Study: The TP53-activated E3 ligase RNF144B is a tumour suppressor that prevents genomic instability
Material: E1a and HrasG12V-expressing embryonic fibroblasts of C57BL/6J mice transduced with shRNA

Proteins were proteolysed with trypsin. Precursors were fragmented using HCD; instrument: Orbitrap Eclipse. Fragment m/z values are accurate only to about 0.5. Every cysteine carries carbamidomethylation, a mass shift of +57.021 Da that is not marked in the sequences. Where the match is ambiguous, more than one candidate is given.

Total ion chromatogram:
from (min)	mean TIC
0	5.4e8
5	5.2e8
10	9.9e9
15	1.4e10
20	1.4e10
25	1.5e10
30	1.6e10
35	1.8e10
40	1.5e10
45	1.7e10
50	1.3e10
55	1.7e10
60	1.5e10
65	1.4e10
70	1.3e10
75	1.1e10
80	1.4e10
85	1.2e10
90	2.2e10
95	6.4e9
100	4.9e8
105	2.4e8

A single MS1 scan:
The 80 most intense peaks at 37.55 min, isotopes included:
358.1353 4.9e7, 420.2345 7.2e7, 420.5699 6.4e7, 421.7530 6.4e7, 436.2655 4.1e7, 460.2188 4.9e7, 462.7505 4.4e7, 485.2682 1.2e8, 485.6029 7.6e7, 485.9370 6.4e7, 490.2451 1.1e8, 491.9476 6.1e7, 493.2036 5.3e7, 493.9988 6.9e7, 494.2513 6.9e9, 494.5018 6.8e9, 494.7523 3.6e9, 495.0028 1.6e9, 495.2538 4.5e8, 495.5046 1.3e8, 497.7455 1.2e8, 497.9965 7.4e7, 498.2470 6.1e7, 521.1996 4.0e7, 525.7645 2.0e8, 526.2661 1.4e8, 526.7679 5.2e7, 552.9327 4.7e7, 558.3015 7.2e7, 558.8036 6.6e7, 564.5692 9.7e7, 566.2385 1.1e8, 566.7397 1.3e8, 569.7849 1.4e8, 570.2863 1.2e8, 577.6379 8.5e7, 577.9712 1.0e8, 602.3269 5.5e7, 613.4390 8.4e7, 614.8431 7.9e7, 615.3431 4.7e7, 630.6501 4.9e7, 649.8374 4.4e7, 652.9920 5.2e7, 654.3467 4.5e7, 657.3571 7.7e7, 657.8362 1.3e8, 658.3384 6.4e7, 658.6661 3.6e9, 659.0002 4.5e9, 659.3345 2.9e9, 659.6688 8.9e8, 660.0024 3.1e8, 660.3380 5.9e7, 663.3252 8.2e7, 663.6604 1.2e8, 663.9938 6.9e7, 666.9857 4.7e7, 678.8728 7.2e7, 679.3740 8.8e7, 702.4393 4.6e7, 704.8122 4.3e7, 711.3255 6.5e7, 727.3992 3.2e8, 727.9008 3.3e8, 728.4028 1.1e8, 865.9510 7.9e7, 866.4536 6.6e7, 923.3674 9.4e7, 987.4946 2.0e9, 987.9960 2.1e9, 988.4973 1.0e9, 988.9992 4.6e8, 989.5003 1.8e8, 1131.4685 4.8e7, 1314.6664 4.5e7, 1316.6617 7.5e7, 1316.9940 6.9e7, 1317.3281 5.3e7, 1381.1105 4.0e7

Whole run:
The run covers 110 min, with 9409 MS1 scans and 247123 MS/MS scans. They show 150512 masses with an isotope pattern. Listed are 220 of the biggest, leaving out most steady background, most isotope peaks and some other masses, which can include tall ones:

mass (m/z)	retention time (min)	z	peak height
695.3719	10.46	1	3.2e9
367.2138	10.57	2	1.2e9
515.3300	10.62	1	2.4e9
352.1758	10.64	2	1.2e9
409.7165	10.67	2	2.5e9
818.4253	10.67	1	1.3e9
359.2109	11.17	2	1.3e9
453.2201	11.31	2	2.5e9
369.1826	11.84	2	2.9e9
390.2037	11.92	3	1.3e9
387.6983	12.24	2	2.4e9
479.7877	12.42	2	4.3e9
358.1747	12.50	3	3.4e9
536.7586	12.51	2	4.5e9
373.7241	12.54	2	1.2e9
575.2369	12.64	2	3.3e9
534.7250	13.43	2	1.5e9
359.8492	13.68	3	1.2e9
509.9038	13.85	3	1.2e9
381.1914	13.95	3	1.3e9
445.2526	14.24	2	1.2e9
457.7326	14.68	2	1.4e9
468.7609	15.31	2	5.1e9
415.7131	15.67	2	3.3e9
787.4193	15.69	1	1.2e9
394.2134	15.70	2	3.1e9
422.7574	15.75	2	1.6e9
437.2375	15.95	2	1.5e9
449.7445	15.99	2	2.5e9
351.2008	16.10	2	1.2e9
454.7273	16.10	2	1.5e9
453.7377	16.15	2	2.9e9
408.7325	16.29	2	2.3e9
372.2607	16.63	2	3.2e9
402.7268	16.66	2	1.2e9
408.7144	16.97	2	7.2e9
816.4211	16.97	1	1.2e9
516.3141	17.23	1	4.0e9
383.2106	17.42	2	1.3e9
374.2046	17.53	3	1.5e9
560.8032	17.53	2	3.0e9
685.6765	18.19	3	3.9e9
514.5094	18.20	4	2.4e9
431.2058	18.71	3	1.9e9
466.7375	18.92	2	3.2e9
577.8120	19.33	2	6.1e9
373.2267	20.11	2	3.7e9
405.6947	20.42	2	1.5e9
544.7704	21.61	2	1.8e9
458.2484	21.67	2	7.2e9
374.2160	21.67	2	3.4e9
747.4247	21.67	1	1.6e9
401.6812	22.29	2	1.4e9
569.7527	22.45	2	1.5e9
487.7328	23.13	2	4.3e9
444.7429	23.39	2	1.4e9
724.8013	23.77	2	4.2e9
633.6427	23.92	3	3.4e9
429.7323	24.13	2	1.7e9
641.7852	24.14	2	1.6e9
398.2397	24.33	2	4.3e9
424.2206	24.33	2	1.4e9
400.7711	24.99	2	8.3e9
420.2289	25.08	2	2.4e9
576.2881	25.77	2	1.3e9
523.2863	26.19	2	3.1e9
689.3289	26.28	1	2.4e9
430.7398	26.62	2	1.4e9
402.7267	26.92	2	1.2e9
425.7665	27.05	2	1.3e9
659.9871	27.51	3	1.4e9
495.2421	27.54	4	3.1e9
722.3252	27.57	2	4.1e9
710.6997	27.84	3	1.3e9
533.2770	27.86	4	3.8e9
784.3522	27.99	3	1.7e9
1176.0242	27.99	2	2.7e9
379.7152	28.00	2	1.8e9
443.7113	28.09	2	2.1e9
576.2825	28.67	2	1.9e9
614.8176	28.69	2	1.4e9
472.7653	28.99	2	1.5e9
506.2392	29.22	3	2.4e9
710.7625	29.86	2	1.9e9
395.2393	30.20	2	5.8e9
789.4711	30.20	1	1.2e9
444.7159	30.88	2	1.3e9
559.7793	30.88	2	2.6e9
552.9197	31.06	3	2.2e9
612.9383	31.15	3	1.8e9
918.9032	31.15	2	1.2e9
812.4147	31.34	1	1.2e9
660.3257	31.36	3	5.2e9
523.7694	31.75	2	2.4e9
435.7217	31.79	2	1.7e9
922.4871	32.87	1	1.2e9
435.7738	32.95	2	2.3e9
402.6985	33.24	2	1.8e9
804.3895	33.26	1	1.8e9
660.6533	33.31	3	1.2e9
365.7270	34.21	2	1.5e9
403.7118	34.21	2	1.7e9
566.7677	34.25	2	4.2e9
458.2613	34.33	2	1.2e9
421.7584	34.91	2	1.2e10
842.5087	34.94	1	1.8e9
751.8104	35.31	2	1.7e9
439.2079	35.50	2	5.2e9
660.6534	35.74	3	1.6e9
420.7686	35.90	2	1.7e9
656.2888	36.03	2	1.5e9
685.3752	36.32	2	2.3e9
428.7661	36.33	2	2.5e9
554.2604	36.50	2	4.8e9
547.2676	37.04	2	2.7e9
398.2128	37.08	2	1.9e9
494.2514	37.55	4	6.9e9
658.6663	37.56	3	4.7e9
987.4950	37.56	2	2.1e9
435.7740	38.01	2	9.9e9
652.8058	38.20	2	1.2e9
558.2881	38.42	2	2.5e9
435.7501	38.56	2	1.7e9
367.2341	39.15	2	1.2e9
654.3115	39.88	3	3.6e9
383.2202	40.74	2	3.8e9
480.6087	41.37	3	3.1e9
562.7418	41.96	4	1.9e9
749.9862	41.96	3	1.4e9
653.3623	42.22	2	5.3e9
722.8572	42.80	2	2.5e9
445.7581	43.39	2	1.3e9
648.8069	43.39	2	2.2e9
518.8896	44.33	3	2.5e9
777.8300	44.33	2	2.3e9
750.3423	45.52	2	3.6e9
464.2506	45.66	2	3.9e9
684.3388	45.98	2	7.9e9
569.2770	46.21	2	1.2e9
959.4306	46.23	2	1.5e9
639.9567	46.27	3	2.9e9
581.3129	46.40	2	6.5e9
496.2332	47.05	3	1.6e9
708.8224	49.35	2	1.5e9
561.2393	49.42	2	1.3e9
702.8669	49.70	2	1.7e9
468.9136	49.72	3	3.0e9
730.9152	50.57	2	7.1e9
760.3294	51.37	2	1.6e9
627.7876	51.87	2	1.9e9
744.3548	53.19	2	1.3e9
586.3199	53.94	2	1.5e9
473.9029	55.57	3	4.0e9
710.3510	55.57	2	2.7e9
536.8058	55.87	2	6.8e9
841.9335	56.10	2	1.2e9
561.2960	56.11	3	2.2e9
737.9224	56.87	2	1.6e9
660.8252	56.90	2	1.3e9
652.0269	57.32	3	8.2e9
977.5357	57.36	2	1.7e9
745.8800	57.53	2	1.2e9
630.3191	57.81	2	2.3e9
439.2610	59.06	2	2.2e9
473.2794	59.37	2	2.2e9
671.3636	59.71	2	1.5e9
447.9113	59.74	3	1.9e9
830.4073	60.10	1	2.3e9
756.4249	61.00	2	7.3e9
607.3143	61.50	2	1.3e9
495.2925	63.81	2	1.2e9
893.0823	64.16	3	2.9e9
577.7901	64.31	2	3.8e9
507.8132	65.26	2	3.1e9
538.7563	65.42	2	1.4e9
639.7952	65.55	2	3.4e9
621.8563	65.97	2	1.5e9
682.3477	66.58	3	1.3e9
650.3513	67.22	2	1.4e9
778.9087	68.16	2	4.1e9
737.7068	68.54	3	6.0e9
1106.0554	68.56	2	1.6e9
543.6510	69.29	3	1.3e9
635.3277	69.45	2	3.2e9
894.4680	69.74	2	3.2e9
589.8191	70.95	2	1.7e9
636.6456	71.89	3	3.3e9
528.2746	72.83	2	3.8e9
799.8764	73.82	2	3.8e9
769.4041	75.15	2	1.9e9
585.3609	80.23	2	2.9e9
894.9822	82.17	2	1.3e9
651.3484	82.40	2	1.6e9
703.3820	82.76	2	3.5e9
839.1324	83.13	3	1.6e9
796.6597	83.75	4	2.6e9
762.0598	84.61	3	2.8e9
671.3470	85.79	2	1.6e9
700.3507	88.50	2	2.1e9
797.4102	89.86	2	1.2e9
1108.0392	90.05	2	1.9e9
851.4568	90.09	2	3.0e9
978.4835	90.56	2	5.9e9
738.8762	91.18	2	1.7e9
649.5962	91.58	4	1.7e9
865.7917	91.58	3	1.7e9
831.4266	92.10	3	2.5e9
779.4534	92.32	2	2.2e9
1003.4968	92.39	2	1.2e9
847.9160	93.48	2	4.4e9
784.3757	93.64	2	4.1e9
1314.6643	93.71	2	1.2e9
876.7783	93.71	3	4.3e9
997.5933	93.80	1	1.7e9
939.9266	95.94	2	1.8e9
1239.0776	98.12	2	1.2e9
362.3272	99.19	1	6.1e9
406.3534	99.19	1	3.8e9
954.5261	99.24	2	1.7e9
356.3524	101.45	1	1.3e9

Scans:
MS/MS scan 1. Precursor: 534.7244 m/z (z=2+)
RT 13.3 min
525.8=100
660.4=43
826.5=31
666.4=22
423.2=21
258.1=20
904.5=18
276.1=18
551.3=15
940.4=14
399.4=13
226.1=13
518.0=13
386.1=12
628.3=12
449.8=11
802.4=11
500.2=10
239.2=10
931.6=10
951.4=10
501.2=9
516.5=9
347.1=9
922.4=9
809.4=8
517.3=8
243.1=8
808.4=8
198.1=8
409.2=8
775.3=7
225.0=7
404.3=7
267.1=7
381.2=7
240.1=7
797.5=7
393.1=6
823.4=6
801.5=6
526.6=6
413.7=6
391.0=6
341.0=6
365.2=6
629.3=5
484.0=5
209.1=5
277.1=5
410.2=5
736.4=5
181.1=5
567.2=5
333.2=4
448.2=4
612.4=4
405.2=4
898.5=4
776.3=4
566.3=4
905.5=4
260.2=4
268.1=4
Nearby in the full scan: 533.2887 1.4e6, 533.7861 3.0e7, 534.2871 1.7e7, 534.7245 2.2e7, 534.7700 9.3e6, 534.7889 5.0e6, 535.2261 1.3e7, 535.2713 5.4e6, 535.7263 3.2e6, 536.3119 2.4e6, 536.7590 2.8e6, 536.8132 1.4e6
Peptide candidates: {"QNCDQFEK": 0.99}
Peak labels: 276.1 is y2 | 423.2 is y3 | 551.3 is y4 | 666.4 is y5 | 826.5 is y6 | 940.4 is y7 | 243.1 is b2 | 518.0 is b4 | 922.4 is b7 | 258.1 is y2-H2O | 808.4 is y6-H2O | 225.0 is b2-H2O | 226.1 is b2-NH3 | 386.1 is b3-NH3 | 500.2 is b4-H2O | 628.3 is b5-H2O | 775.3 is b6-H2O | 904.5 is b7-H2O | 525.8 is parent-H2O++ | 905.5 is b7-H2O isotope

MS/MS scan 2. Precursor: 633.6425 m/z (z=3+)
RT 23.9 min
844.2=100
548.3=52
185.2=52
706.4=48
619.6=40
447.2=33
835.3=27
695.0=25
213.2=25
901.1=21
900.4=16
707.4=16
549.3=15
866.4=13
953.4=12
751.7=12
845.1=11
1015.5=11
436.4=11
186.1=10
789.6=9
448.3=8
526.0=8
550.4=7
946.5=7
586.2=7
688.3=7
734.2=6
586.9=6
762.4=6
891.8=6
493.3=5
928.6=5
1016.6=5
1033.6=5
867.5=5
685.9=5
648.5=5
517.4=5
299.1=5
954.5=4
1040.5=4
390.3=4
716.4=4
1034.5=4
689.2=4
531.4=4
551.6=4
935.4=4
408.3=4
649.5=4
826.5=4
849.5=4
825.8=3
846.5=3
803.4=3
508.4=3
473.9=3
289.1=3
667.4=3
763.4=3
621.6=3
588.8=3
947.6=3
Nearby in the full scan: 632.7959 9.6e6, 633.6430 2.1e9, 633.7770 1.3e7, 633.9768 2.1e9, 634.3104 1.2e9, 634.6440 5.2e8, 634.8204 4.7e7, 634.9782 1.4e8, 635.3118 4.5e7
Peptide candidates: {"VLGQLHGGPSSCSATGTNR": 0.99}
Peak labels: 289.1 is y2 | 390.3 is y3 | 447.2 is y4 | 548.3 is y5 | 619.6 is y6 | 706.4 is y7 | 866.4 is y8 | 953.4 is y9 | 1040.5 is y10 | 695.0 is y14++ | 751.7 is y15++ | 844.2 is y17++ | 900.4 is y18++ | 213.2 is b2 | 648.5 is b6 | 762.4 is b8 | 946.5 is b10 | 473.9 is b10++ | 1033.6 is b11 | 517.4 is b11++ | 935.4 is y9-H2O | 493.3 is b5-H2O | 1015.5 is b11-H2O | 185.2 is a2 | 448.3 is y4 isotope | 549.3 is y5 isotope | 707.4 is y7 isotope | 763.4 is b8 isotope | 867.5 is y8 isotope | 947.6 is b10 isotope | 954.5 is y9 isotope | 1016.6 is b11-H2O isotope | 1034.5 is b11 isotope

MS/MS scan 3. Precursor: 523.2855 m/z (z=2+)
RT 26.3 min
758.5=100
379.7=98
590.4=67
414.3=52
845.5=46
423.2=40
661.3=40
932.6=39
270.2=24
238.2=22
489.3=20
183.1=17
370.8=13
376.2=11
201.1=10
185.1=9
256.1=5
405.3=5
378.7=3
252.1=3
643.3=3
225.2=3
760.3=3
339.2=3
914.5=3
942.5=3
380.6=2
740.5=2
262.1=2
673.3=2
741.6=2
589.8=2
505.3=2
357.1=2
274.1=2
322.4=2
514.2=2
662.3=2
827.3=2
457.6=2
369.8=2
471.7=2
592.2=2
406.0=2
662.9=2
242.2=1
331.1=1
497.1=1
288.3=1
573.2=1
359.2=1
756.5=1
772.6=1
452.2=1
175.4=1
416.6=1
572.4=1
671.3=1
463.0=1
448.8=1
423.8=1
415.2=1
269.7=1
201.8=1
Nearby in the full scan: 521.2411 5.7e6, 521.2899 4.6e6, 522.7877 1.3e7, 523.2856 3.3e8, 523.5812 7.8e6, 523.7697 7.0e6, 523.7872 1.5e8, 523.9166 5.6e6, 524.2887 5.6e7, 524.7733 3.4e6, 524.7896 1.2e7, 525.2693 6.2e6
Peptide candidates: {"LSSPATLNSR": 0.99}
Peak labels: 262.1 is y2 | 376.2 is y3 | 489.3 is y4 | 590.4 is y5 | 661.3 is y6 | 758.5 is y7 | 379.7 is y7++ | 845.5 is y8 | 423.2 is y8++ | 932.6 is y9 | 201.1 is b2 | 643.3 is y6-H2O | 740.5 is y7-H2O | 370.8 is y7-H2O++ | 414.3 is y8-H2O++ | 914.5 is y9-H2O | 183.1 is b2-H2O | 270.2 is b3-H2O | 662.3 is y6 isotope

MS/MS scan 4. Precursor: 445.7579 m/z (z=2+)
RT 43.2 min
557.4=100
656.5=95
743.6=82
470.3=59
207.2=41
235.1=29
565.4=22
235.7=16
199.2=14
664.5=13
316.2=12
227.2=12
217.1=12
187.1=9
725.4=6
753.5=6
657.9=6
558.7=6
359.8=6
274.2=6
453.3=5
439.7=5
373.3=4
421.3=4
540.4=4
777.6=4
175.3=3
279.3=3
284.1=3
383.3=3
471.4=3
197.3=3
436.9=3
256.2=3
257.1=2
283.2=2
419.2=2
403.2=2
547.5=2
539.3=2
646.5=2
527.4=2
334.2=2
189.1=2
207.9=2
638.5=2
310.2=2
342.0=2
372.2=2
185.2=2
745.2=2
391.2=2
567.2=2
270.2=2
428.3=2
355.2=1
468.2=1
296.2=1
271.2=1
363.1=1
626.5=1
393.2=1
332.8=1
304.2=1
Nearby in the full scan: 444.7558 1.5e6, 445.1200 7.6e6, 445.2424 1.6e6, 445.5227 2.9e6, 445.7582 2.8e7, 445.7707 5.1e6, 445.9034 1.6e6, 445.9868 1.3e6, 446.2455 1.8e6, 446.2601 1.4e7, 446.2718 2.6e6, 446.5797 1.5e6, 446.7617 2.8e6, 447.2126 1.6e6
Peptide candidates: {"FSVSPVVR": 0.99}
Peak labels: 175.3 is y1 | 274.2 is y2 | 373.3 is y3 | 470.3 is y4 | 235.7 is y4++ | 557.4 is y5 | 279.3 is y5++ | 656.5 is y6 | 743.6 is y7 | 235.1 is b2 | 421.3 is b4 | 256.2 is y2-H2O | 453.3 is y4-NH3 | 539.3 is y5-H2O | 540.4 is y5-NH3 | 217.1 is b2-H2O | 316.2 is b3-H2O | 403.2 is b4-H2O | 207.2 is a2 | 436.9 is parent-H2O++ | 471.4 is y4 isotope

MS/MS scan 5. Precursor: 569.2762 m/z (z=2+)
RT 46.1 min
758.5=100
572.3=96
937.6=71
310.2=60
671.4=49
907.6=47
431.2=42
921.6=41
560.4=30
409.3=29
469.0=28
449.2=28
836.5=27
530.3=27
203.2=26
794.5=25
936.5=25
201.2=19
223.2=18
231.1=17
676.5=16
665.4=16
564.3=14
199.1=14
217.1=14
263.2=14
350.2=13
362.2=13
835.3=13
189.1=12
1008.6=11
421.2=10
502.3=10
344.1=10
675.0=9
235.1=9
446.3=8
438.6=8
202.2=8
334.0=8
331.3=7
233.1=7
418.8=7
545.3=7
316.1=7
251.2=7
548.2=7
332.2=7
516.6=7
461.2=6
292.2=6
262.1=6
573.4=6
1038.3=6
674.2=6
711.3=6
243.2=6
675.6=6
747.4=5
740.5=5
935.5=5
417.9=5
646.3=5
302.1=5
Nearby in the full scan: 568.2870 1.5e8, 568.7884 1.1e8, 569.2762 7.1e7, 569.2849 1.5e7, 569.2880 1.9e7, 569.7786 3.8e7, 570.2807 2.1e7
Peptide candidates: {"ESYSVYVYK": 0.99}
Peak labels: 310.2 is y2 | 409.3 is y3 | 572.3 is y4 | 671.4 is y5 | 758.5 is y6 | 921.6 is y7 | 1008.6 is y8 | 217.1 is b2 | 292.2 is y2-H2O | 740.5 is y6-H2O | 199.1 is b2-H2O | 362.2 is b3-H2O | 449.2 is b4-H2O | 548.2 is b5-H2O | 711.3 is b6-H2O | 189.1 is a2 | 560.4 is parent-H2O++ | 573.4 is y4 isotope

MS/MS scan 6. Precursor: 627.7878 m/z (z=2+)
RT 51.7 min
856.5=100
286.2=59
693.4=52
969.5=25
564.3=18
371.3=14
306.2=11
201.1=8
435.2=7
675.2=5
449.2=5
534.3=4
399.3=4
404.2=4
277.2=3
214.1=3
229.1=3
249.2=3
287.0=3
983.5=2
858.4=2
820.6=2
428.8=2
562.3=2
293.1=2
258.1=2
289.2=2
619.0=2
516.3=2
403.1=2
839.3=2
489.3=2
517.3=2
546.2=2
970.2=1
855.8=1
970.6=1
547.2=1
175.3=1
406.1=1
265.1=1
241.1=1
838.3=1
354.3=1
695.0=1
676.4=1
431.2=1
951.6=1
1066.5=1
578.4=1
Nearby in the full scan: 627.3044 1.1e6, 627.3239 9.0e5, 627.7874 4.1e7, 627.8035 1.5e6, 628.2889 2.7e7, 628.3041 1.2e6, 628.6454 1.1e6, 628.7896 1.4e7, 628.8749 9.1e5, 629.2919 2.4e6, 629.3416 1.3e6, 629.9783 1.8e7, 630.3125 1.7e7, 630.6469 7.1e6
Peptide candidates: {"LGDLYEEEMR": 0.99}
Peak labels: 306.2 is y2 | 435.2 is y3 | 564.3 is y4 | 693.4 is y5 | 856.5 is y6 | 428.8 is y6++ | 969.5 is y7 | 286.2 is b3 | 399.3 is b4 | 562.3 is b5 | 820.6 is b7 | 289.2 is y2-NH3 | 258.1 is a3 | 371.3 is a4 | 619.0 is parent-H2O++

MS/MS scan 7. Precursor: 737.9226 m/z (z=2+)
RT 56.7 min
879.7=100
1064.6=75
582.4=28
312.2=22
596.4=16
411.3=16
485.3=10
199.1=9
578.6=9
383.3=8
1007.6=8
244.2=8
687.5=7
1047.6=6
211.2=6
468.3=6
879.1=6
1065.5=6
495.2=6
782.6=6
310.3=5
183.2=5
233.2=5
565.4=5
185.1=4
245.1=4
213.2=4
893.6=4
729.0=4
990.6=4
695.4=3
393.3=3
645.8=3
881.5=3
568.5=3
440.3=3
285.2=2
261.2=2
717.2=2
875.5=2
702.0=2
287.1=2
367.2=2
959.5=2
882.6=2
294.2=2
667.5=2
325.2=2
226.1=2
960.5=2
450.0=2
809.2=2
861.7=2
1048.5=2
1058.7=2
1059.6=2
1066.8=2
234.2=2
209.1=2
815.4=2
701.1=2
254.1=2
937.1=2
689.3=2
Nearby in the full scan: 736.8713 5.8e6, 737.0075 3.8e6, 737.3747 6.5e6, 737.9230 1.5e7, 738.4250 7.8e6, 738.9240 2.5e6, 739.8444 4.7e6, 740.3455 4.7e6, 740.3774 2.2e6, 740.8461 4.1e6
Peptide candidates: {"TPIVGQPSIPGGPVR": 0.99}
Peak labels: 485.3 is y5 | 582.4 is y6 | 695.4 is y7 | 782.6 is y8 | 879.7 is y9 | 1007.6 is y10 | 1064.6 is y11 | 687.5 is y14++ | 199.1 is b2 | 312.2 is b3 | 411.3 is b4 | 596.4 is b6 | 893.6 is b9 | 565.4 is y6-NH3 | 393.3 is b4-H2O | 875.5 is b9-H2O | 383.3 is a4 | 568.5 is a6 | 729.0 is parent-H2O++ | 1065.5 is y11 isotope

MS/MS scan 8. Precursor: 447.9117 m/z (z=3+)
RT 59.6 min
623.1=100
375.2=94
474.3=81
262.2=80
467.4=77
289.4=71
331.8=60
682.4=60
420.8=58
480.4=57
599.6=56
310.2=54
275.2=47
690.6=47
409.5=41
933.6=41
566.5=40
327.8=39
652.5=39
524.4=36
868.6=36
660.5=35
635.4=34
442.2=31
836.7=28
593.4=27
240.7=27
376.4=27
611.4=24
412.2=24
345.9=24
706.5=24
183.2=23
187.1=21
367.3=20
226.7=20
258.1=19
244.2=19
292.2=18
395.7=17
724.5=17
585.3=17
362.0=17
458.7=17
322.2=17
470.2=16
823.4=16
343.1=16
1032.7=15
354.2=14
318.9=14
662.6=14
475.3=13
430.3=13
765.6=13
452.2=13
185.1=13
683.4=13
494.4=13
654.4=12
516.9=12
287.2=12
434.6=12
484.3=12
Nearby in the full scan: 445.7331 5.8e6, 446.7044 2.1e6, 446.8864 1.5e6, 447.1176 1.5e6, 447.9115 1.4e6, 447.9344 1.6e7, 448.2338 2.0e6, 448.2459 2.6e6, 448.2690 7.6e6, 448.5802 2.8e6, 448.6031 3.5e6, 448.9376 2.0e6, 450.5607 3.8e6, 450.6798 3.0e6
Peptide candidates: {"PPGASNQPLLGYK": 0.99}
Peak labels: 310.2 is y2 | 367.3 is y3 | 480.4 is y4 | 593.4 is y5 | 690.6 is y6 | 345.9 is y6++ | 623.1 is y12++ | 524.4 is b6 | 652.5 is b7 | 375.2 is b8++ | 1032.7 is b11 | 516.9 is b11++ | 442.2 is parent-H2O+++

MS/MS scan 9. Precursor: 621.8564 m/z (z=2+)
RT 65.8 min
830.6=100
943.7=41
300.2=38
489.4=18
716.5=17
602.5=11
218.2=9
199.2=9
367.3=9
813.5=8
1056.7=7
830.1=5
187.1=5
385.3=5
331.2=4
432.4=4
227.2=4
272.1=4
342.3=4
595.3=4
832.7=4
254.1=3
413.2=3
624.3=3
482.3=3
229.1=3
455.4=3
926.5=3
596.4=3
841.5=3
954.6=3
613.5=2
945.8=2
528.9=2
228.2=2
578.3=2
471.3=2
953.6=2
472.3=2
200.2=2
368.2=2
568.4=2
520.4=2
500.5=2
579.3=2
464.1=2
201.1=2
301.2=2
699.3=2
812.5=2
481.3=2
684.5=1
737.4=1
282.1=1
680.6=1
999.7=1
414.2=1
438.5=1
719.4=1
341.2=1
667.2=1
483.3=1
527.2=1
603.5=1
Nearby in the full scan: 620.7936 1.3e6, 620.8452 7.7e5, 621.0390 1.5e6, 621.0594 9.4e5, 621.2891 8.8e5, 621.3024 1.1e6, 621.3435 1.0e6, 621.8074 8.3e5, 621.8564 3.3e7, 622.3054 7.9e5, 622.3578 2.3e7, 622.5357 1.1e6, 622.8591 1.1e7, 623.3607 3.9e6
Peptide candidates: {"ADLINNLGTIAK": 0.99}
Peak labels: 218.2 is y2 | 331.2 is y3 | 432.4 is y4 | 489.4 is y5 | 602.5 is y6 | 716.5 is y7 | 830.6 is y8 | 943.7 is y9 | 1056.7 is y10 | 528.9 is y10++ | 187.1 is b2 | 300.2 is b3 | 413.2 is b4 | 471.3 is y5-H2O | 813.5 is y8-NH3 | 926.5 is y9-NH3 | 624.3 is b6-NH3 | 272.1 is a3 | 385.3 is a4 | 414.2 is b4 isotope | 603.5 is y6 isotope

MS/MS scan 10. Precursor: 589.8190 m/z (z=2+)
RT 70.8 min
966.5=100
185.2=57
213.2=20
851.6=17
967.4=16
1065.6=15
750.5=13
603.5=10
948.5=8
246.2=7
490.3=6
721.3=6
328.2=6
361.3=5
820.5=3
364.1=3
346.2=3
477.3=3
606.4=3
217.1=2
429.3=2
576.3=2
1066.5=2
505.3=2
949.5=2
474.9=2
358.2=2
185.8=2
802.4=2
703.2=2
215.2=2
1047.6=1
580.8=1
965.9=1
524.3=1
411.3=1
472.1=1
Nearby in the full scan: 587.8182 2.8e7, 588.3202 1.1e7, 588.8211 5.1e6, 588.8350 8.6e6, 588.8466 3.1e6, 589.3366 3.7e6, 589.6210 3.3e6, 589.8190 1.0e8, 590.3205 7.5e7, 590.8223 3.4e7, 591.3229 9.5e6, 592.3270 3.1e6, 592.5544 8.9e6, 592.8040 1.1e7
Peptide candidates: {"LVDTFLEDVK": 0.99}
Peak labels: 246.2 is y2 | 361.3 is y3 | 490.3 is y4 | 603.5 is y5 | 750.5 is y6 | 851.6 is y7 | 966.5 is y8 | 1065.6 is y9 | 213.2 is b2 | 328.2 is b3 | 429.3 is b4 | 576.3 is b5 | 948.5 is y8-H2O | 1047.6 is y9-H2O | 411.3 is b4-H2O | 185.2 is a2 | 967.4 is y8 isotope | 1066.5 is y9 isotope

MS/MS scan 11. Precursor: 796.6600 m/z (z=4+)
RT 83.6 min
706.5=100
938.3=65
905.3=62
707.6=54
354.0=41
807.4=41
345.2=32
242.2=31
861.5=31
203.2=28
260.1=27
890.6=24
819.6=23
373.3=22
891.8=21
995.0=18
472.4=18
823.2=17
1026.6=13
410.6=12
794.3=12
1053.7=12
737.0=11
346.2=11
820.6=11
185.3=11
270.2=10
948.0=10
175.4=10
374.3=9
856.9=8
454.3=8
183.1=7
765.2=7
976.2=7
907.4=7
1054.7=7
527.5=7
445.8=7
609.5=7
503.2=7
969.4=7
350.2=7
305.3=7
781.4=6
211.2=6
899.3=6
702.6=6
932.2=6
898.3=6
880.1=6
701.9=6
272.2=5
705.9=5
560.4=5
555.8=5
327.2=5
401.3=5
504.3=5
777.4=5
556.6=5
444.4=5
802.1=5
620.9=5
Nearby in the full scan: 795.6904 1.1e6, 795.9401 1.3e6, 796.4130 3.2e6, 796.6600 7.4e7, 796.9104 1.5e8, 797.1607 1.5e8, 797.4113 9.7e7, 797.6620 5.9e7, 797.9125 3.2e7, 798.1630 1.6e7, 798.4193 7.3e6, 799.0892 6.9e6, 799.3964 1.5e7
Peptide candidates: {"TTGIVMDSGDGVTHTVPIYEGYALPHAILR": 0.99}
Peak labels: 401.3 is y3 | 609.5 is y5 | 305.3 is y5++ | 706.5 is y6 | 354.0 is y6++ | 819.6 is y7 | 410.6 is y7++ | 890.6 is y8 | 445.8 is y8++ | 1053.7 is y9 | 527.5 is y9++ | 856.9 is y15++ | 823.2 is y23+++ | 861.5 is y24+++ | 203.2 is b2 | 260.1 is b3 | 373.3 is b4 | 737.0 is b15++ | 270.2 is y2-H2O | 185.3 is b2-H2O | 242.2 is b3-H2O | 444.4 is a5 | 472.4 is y4 or b5 | 905.3 is y25+++ or b26+++ | 707.6 is y6 isotope | 820.6 is y7 isotope | 1054.7 is y9 isotope

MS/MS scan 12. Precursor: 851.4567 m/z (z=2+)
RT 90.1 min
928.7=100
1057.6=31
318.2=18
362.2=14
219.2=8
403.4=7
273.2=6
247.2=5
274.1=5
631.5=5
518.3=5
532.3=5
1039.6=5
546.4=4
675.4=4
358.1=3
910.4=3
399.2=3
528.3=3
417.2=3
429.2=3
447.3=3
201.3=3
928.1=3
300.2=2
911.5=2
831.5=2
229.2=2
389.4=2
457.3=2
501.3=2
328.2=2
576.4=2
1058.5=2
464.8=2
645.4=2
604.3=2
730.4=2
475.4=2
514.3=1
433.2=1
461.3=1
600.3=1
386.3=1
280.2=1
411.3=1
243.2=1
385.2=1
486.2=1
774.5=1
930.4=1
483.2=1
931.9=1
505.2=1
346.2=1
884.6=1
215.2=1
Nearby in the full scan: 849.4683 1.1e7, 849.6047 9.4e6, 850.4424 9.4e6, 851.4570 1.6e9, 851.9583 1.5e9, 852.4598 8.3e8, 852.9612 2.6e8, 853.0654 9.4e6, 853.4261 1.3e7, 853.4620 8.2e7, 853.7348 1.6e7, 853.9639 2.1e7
Peptide candidates: {"AVFVDLEPTVIDEVR": 0.99}
Peak labels: 403.4 is y3 | 518.3 is y4 | 631.5 is y5 | 831.5 is y7 | 928.7 is y8 | 464.8 is y8++ | 1057.6 is y9 | 318.2 is b3 | 417.2 is b4 | 532.3 is b5 | 501.3 is y4-NH3 | 910.4 is y8-H2O | 1039.6 is y9-H2O | 300.2 is b3-H2O | 399.2 is b4-H2O | 389.4 is a4 | 1058.5 is y9 isotope

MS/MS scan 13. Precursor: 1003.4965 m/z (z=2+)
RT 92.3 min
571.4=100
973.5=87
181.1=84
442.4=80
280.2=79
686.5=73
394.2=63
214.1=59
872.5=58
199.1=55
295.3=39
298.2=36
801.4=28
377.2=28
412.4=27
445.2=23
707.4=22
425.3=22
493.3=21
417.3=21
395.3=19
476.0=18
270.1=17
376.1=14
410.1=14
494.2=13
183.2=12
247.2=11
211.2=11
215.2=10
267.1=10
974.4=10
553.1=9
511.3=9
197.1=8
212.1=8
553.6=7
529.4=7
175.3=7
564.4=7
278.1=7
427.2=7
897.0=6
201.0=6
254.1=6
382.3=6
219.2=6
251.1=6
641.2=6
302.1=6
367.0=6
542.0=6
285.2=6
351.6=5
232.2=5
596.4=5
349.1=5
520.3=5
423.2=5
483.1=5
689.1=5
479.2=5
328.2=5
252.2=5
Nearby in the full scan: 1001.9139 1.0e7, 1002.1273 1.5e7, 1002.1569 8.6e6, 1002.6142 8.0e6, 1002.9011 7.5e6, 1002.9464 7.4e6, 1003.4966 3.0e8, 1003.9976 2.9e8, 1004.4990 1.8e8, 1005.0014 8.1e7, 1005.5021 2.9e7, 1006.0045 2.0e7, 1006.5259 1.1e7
Peptide candidates: {"VNPTVFFDITADDEPLGR": 0.99}
Peak labels: 232.2 is y2 | 442.4 is y4 | 571.4 is y5 | 686.5 is y6 | 801.4 is y7 | 872.5 is y8 | 973.5 is y9 | 897.0 is y16++ | 214.1 is b2 | 412.4 is b4 | 511.3 is b5 | 328.2 is y3-NH3 | 425.3 is y4-NH3 | 197.1 is b2-NH3 | 394.2 is b4-H2O | 493.3 is b5-H2O | 974.4 is y9 isotope

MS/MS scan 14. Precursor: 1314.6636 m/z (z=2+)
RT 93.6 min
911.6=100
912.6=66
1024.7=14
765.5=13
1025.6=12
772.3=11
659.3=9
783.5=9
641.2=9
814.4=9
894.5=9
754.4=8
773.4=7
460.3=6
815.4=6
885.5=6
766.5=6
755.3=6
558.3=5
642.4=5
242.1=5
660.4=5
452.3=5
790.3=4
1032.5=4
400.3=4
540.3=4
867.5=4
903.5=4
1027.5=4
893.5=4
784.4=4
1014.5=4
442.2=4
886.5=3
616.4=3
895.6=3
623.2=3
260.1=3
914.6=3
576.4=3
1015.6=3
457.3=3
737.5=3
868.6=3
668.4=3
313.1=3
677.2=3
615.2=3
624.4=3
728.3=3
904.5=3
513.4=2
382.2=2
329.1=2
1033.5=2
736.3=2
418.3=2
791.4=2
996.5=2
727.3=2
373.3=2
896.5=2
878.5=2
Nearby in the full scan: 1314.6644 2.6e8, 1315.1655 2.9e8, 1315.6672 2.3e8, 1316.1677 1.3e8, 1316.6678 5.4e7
Peptide candidates: {"DGSASGTTLLEALDCILPPTRPTDK": 0.99}
Peak labels: 460.3 is y4 | 616.4 is y5 | 814.4 is y7 | 911.6 is y8 | 1024.7 is y9 | 260.1 is b3 | 418.3 is b5 | 576.4 is b7 | 677.2 is b8 | 790.3 is b9 | 903.5 is b10 | 1032.5 is b11 | 893.5 is y8-H2O | 894.5 is y8-NH3 | 754.4 is y13-H2O++ | 242.1 is b3-H2O | 313.1 is b4-H2O | 400.3 is b5-H2O | 457.3 is b6-H2O | 558.3 is b7-H2O | 659.3 is b8-H2O | 772.3 is b9-H2O | 885.5 is b10-H2O | 1014.5 is b11-H2O | 660.4 is b8-H2O isotope | 773.4 is b9-H2O isotope | 791.4 is b9 isotope | 886.5 is b10-H2O isotope | 895.6 is y8-NH3 isotope | 904.5 is b10 isotope | 912.6 is y8 isotope | 1025.6 is y9 isotope | 1033.5 is b11 isotope

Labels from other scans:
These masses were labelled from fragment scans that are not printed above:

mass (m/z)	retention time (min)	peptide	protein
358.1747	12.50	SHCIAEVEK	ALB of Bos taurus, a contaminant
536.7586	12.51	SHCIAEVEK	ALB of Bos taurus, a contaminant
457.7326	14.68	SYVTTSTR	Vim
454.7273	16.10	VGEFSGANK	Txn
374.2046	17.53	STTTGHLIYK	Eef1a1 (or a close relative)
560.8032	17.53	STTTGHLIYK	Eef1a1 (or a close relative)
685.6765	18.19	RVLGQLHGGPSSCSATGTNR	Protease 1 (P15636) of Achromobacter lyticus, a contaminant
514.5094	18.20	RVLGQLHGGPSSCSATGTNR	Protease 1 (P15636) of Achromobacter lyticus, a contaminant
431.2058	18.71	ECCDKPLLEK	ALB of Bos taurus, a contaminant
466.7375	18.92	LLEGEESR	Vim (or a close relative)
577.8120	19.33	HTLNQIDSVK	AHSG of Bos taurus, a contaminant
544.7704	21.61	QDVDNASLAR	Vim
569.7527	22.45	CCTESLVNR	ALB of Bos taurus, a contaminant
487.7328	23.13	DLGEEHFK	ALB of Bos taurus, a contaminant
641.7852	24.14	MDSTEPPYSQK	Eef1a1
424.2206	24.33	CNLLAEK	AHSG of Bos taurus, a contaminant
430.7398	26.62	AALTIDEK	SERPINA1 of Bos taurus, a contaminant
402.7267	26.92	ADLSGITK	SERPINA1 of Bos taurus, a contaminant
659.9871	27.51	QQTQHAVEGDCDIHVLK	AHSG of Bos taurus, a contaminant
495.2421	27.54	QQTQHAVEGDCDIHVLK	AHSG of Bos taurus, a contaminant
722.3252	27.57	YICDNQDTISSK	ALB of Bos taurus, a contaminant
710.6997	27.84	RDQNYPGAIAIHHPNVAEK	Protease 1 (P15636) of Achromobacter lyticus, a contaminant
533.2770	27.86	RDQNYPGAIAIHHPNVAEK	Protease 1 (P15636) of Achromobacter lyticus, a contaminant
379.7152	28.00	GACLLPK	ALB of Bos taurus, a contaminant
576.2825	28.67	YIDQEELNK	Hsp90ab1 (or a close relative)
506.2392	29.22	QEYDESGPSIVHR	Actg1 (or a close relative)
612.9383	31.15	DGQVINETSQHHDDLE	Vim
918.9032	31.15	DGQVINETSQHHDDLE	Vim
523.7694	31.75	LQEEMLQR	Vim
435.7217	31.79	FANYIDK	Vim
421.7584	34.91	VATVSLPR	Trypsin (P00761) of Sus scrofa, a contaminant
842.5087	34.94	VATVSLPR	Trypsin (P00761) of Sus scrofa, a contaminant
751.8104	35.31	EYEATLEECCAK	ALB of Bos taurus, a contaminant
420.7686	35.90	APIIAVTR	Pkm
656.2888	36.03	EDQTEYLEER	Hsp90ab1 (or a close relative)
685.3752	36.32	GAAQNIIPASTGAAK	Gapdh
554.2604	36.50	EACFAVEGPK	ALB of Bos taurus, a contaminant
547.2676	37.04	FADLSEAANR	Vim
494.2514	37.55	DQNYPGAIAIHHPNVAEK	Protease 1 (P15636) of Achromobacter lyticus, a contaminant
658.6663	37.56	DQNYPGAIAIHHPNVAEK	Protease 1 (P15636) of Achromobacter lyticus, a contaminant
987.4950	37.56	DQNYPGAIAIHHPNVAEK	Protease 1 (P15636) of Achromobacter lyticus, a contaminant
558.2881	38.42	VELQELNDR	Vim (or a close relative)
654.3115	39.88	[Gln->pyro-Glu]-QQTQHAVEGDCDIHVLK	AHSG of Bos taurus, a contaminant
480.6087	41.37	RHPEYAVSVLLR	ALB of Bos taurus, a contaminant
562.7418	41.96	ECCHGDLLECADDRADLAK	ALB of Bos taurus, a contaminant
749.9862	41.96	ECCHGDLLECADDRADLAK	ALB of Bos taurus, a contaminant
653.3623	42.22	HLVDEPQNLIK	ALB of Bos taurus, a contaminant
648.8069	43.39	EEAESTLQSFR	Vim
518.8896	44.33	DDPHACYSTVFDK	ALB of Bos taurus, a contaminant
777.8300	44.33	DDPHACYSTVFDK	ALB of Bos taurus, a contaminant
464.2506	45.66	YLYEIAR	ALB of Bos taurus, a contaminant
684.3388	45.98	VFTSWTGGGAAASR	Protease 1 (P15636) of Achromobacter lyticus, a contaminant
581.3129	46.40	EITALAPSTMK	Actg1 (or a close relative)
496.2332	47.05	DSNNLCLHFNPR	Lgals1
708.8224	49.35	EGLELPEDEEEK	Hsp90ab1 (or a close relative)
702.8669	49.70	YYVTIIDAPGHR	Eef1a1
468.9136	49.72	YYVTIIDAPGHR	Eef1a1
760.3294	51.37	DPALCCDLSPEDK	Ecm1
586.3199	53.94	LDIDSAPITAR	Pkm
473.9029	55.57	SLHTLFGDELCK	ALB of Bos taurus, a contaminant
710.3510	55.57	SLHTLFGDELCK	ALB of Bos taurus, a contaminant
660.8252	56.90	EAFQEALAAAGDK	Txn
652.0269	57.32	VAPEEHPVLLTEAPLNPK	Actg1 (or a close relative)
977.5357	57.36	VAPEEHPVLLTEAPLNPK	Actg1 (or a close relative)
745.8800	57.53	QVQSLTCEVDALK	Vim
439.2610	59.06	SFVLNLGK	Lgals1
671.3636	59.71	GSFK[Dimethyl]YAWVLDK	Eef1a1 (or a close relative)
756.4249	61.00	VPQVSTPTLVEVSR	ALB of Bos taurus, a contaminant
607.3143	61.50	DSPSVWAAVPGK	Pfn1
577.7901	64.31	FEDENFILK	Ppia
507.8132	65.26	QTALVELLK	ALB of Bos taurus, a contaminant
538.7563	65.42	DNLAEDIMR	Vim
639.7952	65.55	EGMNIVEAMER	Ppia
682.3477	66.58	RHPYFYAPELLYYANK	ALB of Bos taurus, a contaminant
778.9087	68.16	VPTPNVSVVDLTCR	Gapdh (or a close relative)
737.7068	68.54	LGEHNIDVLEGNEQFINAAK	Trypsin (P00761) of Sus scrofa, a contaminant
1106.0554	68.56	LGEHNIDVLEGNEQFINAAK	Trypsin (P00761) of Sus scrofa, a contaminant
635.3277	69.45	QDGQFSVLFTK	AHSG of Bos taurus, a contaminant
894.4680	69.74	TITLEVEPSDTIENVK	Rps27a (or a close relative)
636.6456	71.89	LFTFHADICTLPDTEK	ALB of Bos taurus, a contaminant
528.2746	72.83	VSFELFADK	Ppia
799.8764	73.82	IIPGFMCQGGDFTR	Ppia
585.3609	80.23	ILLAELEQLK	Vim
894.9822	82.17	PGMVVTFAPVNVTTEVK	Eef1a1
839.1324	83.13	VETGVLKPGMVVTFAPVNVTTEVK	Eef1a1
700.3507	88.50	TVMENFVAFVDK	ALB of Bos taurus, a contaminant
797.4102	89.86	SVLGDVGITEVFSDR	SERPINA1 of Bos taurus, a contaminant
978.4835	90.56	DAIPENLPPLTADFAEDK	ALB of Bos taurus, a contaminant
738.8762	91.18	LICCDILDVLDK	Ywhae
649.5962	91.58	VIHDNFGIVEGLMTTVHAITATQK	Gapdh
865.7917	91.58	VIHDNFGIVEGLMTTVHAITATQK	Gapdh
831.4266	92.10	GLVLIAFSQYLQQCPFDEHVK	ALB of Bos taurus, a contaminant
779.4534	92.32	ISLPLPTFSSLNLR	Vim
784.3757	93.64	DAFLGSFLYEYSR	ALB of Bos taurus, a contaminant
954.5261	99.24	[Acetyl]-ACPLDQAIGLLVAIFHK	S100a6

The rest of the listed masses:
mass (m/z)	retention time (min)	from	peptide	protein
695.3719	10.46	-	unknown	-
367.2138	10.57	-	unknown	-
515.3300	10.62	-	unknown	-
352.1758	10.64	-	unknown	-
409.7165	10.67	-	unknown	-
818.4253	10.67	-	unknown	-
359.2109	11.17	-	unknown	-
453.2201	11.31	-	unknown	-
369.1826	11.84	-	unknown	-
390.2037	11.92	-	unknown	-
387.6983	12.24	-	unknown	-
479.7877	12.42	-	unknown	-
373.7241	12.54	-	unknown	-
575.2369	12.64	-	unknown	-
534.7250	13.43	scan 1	QNCDQFEK	ALB of Bos taurus, a contaminant
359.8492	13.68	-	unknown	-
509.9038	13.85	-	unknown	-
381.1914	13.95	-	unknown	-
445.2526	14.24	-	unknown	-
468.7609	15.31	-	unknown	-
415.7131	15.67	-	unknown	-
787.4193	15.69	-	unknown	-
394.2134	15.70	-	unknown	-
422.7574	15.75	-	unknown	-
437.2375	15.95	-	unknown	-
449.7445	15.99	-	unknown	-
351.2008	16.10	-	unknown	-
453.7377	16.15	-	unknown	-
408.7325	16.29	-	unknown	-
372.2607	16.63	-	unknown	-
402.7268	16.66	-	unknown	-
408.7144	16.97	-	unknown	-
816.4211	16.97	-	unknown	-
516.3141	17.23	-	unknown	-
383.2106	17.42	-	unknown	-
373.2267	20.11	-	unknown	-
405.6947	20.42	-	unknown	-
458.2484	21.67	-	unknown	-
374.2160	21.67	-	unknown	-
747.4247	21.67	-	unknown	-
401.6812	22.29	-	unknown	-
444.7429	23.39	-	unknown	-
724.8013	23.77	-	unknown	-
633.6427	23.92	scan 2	VLGQLHGGPSSCSATGTNR	Protease 1 (P15636) of Achromobacter lyticus, a contaminant
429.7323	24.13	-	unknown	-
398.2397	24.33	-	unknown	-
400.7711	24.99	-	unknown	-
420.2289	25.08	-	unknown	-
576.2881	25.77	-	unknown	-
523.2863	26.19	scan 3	LSSPATLNSR	Trypsin (P00761) of Sus scrofa, a contaminant
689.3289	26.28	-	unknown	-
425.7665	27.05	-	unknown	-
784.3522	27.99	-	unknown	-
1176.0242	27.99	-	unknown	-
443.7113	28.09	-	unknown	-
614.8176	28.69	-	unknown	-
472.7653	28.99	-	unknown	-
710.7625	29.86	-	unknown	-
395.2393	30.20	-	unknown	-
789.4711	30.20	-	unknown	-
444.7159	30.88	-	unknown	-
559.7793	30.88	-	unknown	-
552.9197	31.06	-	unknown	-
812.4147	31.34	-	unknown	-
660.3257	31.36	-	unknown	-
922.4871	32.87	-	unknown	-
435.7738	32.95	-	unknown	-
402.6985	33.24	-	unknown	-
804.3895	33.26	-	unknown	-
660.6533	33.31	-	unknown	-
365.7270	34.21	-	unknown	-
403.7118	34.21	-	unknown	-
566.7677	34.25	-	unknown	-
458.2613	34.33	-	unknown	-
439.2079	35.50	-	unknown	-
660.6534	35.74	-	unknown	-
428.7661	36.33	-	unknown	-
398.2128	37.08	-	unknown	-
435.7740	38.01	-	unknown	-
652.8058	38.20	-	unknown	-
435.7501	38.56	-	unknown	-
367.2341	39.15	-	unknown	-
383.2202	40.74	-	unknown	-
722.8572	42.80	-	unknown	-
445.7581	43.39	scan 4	FSVSPVVR	Eef2
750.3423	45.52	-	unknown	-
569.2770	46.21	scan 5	ESYSVYVYK	H2bc4 (or a close relative)
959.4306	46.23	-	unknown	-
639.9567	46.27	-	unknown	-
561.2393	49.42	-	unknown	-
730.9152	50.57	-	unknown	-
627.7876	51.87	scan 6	LGDLYEEEMR	Vim
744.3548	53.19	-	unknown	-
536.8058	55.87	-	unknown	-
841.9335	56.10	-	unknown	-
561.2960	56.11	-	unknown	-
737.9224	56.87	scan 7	TPIVGQPSIPGGPVR	AHSG of Bos taurus, a contaminant
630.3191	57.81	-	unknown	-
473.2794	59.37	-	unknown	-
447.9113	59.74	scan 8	PPGASNQPLLGYK	Smarcal1
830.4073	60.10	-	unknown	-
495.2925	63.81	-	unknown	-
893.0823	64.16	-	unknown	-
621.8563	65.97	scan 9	ADLINNLGTIAK	Hsp90ab1 (or a close relative)
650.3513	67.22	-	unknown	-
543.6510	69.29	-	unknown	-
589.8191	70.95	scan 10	LVDTFLEDVK	SERPINA1 of Bos taurus, a contaminant
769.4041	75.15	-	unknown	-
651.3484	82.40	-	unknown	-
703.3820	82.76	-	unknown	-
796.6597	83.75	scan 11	TTGIVMDSGDGVTHTVPIYEGYALPHAILR	Actg1 (or a close relative)
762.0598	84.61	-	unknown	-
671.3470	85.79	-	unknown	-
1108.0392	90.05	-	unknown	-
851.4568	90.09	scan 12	AVFVDLEPTVIDEVR	Tuba1a (or a close relative)
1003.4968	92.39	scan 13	VNPTVFFDITADDEPLGR	Ppia
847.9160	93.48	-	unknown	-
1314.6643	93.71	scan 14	DGSASGTTLLEALDCILPPTRPTDK	Eef1a1
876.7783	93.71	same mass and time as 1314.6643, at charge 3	DGSASGTTLLEALDCILPPTRPTDK	Eef1a1
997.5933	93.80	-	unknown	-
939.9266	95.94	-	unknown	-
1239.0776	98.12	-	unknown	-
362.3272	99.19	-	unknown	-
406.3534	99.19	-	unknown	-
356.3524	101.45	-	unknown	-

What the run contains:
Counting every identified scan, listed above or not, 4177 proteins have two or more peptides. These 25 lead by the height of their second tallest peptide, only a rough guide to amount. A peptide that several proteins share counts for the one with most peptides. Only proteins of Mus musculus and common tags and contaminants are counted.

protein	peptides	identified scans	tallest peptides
Actin, cytoplasmic 2 (Actg1, P63260)	51	179	1.1e10 8.2e9 6.5e9
Protease 1 (P15636, Achromobacter lyticus), a common contaminant	63	198	7.9e9 6.9e9 3.9e9
Trypsin (P00761, Sus scrofa), a common contaminant	11	53	1.2e10 6.0e9 3.1e9
Albumin (ALB, P02769, Bos taurus), a common contaminant	72	251	7.3e9 5.9e9 5.9e9
Peptidyl-prolyl cis-trans isomerase A (Ppia, P17742)	15	48	3.8e9 3.8e9 3.8e9
Alpha-2-HS-glycoprotein (AHSG, P12763, Bos taurus), a common contaminant	29	151	6.1e9 3.6e9 3.2e9
Elongation factor 1-alpha 1 (Eef1a1, P10126)	37	202	6.7e9 3.5e9 3.4e9
Vimentin (Vim, P20152)	71	202	3.2e9 2.9e9 2.7e9
Glyceraldehyde-3-phosphate dehydrogenase (Gapdh, P16858)	36	93	4.1e9 2.3e9 1.7e9
Ubiquitin-ribosomal protein eS31 fusion protein (Rps27a, P62983)	8	33	3.2e9 2.2e9 1.6e9
Heat shock protein HSP 90-beta (Hsp90ab1, P11499)	55	151	2.8e9 1.9e9 1.7e9
Heat shock cognate 71 kDa protein (Hspa8, P63017)	41	148	2.0e9 1.9e9 1.6e9
Galectin-1 (Lgals1, P16045)	18	57	2.2e9 1.6e9 1.0e9
Histone H2B type 1-C/E/G (H2bc4, Q6ZWY9) (or a close relative)	6	10	3.5e9 1.6e9 1.2e9
Pyruvate kinase PKM (Pkm, P52480)	57	123	1.7e9 1.5e9 1.4e9
14-3-3 protein zeta/delta (Ywhaz, P63101)	23	39	1.7e9 1.5e9 9.6e8
Alpha-1-antiproteinase (SERPINA1, P34955, Bos taurus), a common contaminant	21	77	1.7e9 1.4e9 1.2e9
Profilin-1 (Pfn1, P62962)	15	37	1.9e9 1.3e9 5.7e8
Thioredoxin (Txn, P10639)	6	20	1.5e9 1.3e9 1.8e8
Tubulin alpha-1A chain (Tuba1a, P68369) (or a close relative)	34	81	3.0e9 1.1e9 1.1e9
14-3-3 protein epsilon (Ywhae, P62259)	16	45	1.7e9 1.1e9 6.2e8
Protein S100-A6 (S100a6, P14069)	13	39	1.7e9 1.1e9 2.1e8
Nucleoside diphosphate kinase B (Nme2, Q01768)	15	32	1.1e9 1.1e9 8.2e8
Cofilin-1 (Cfl1, P18760)	10	25	1.1e9 1.1e9 1.1e9
Elongation factor 2 (Eef2, P58252)	69	158	1.3e9 1.0e9 9.6e8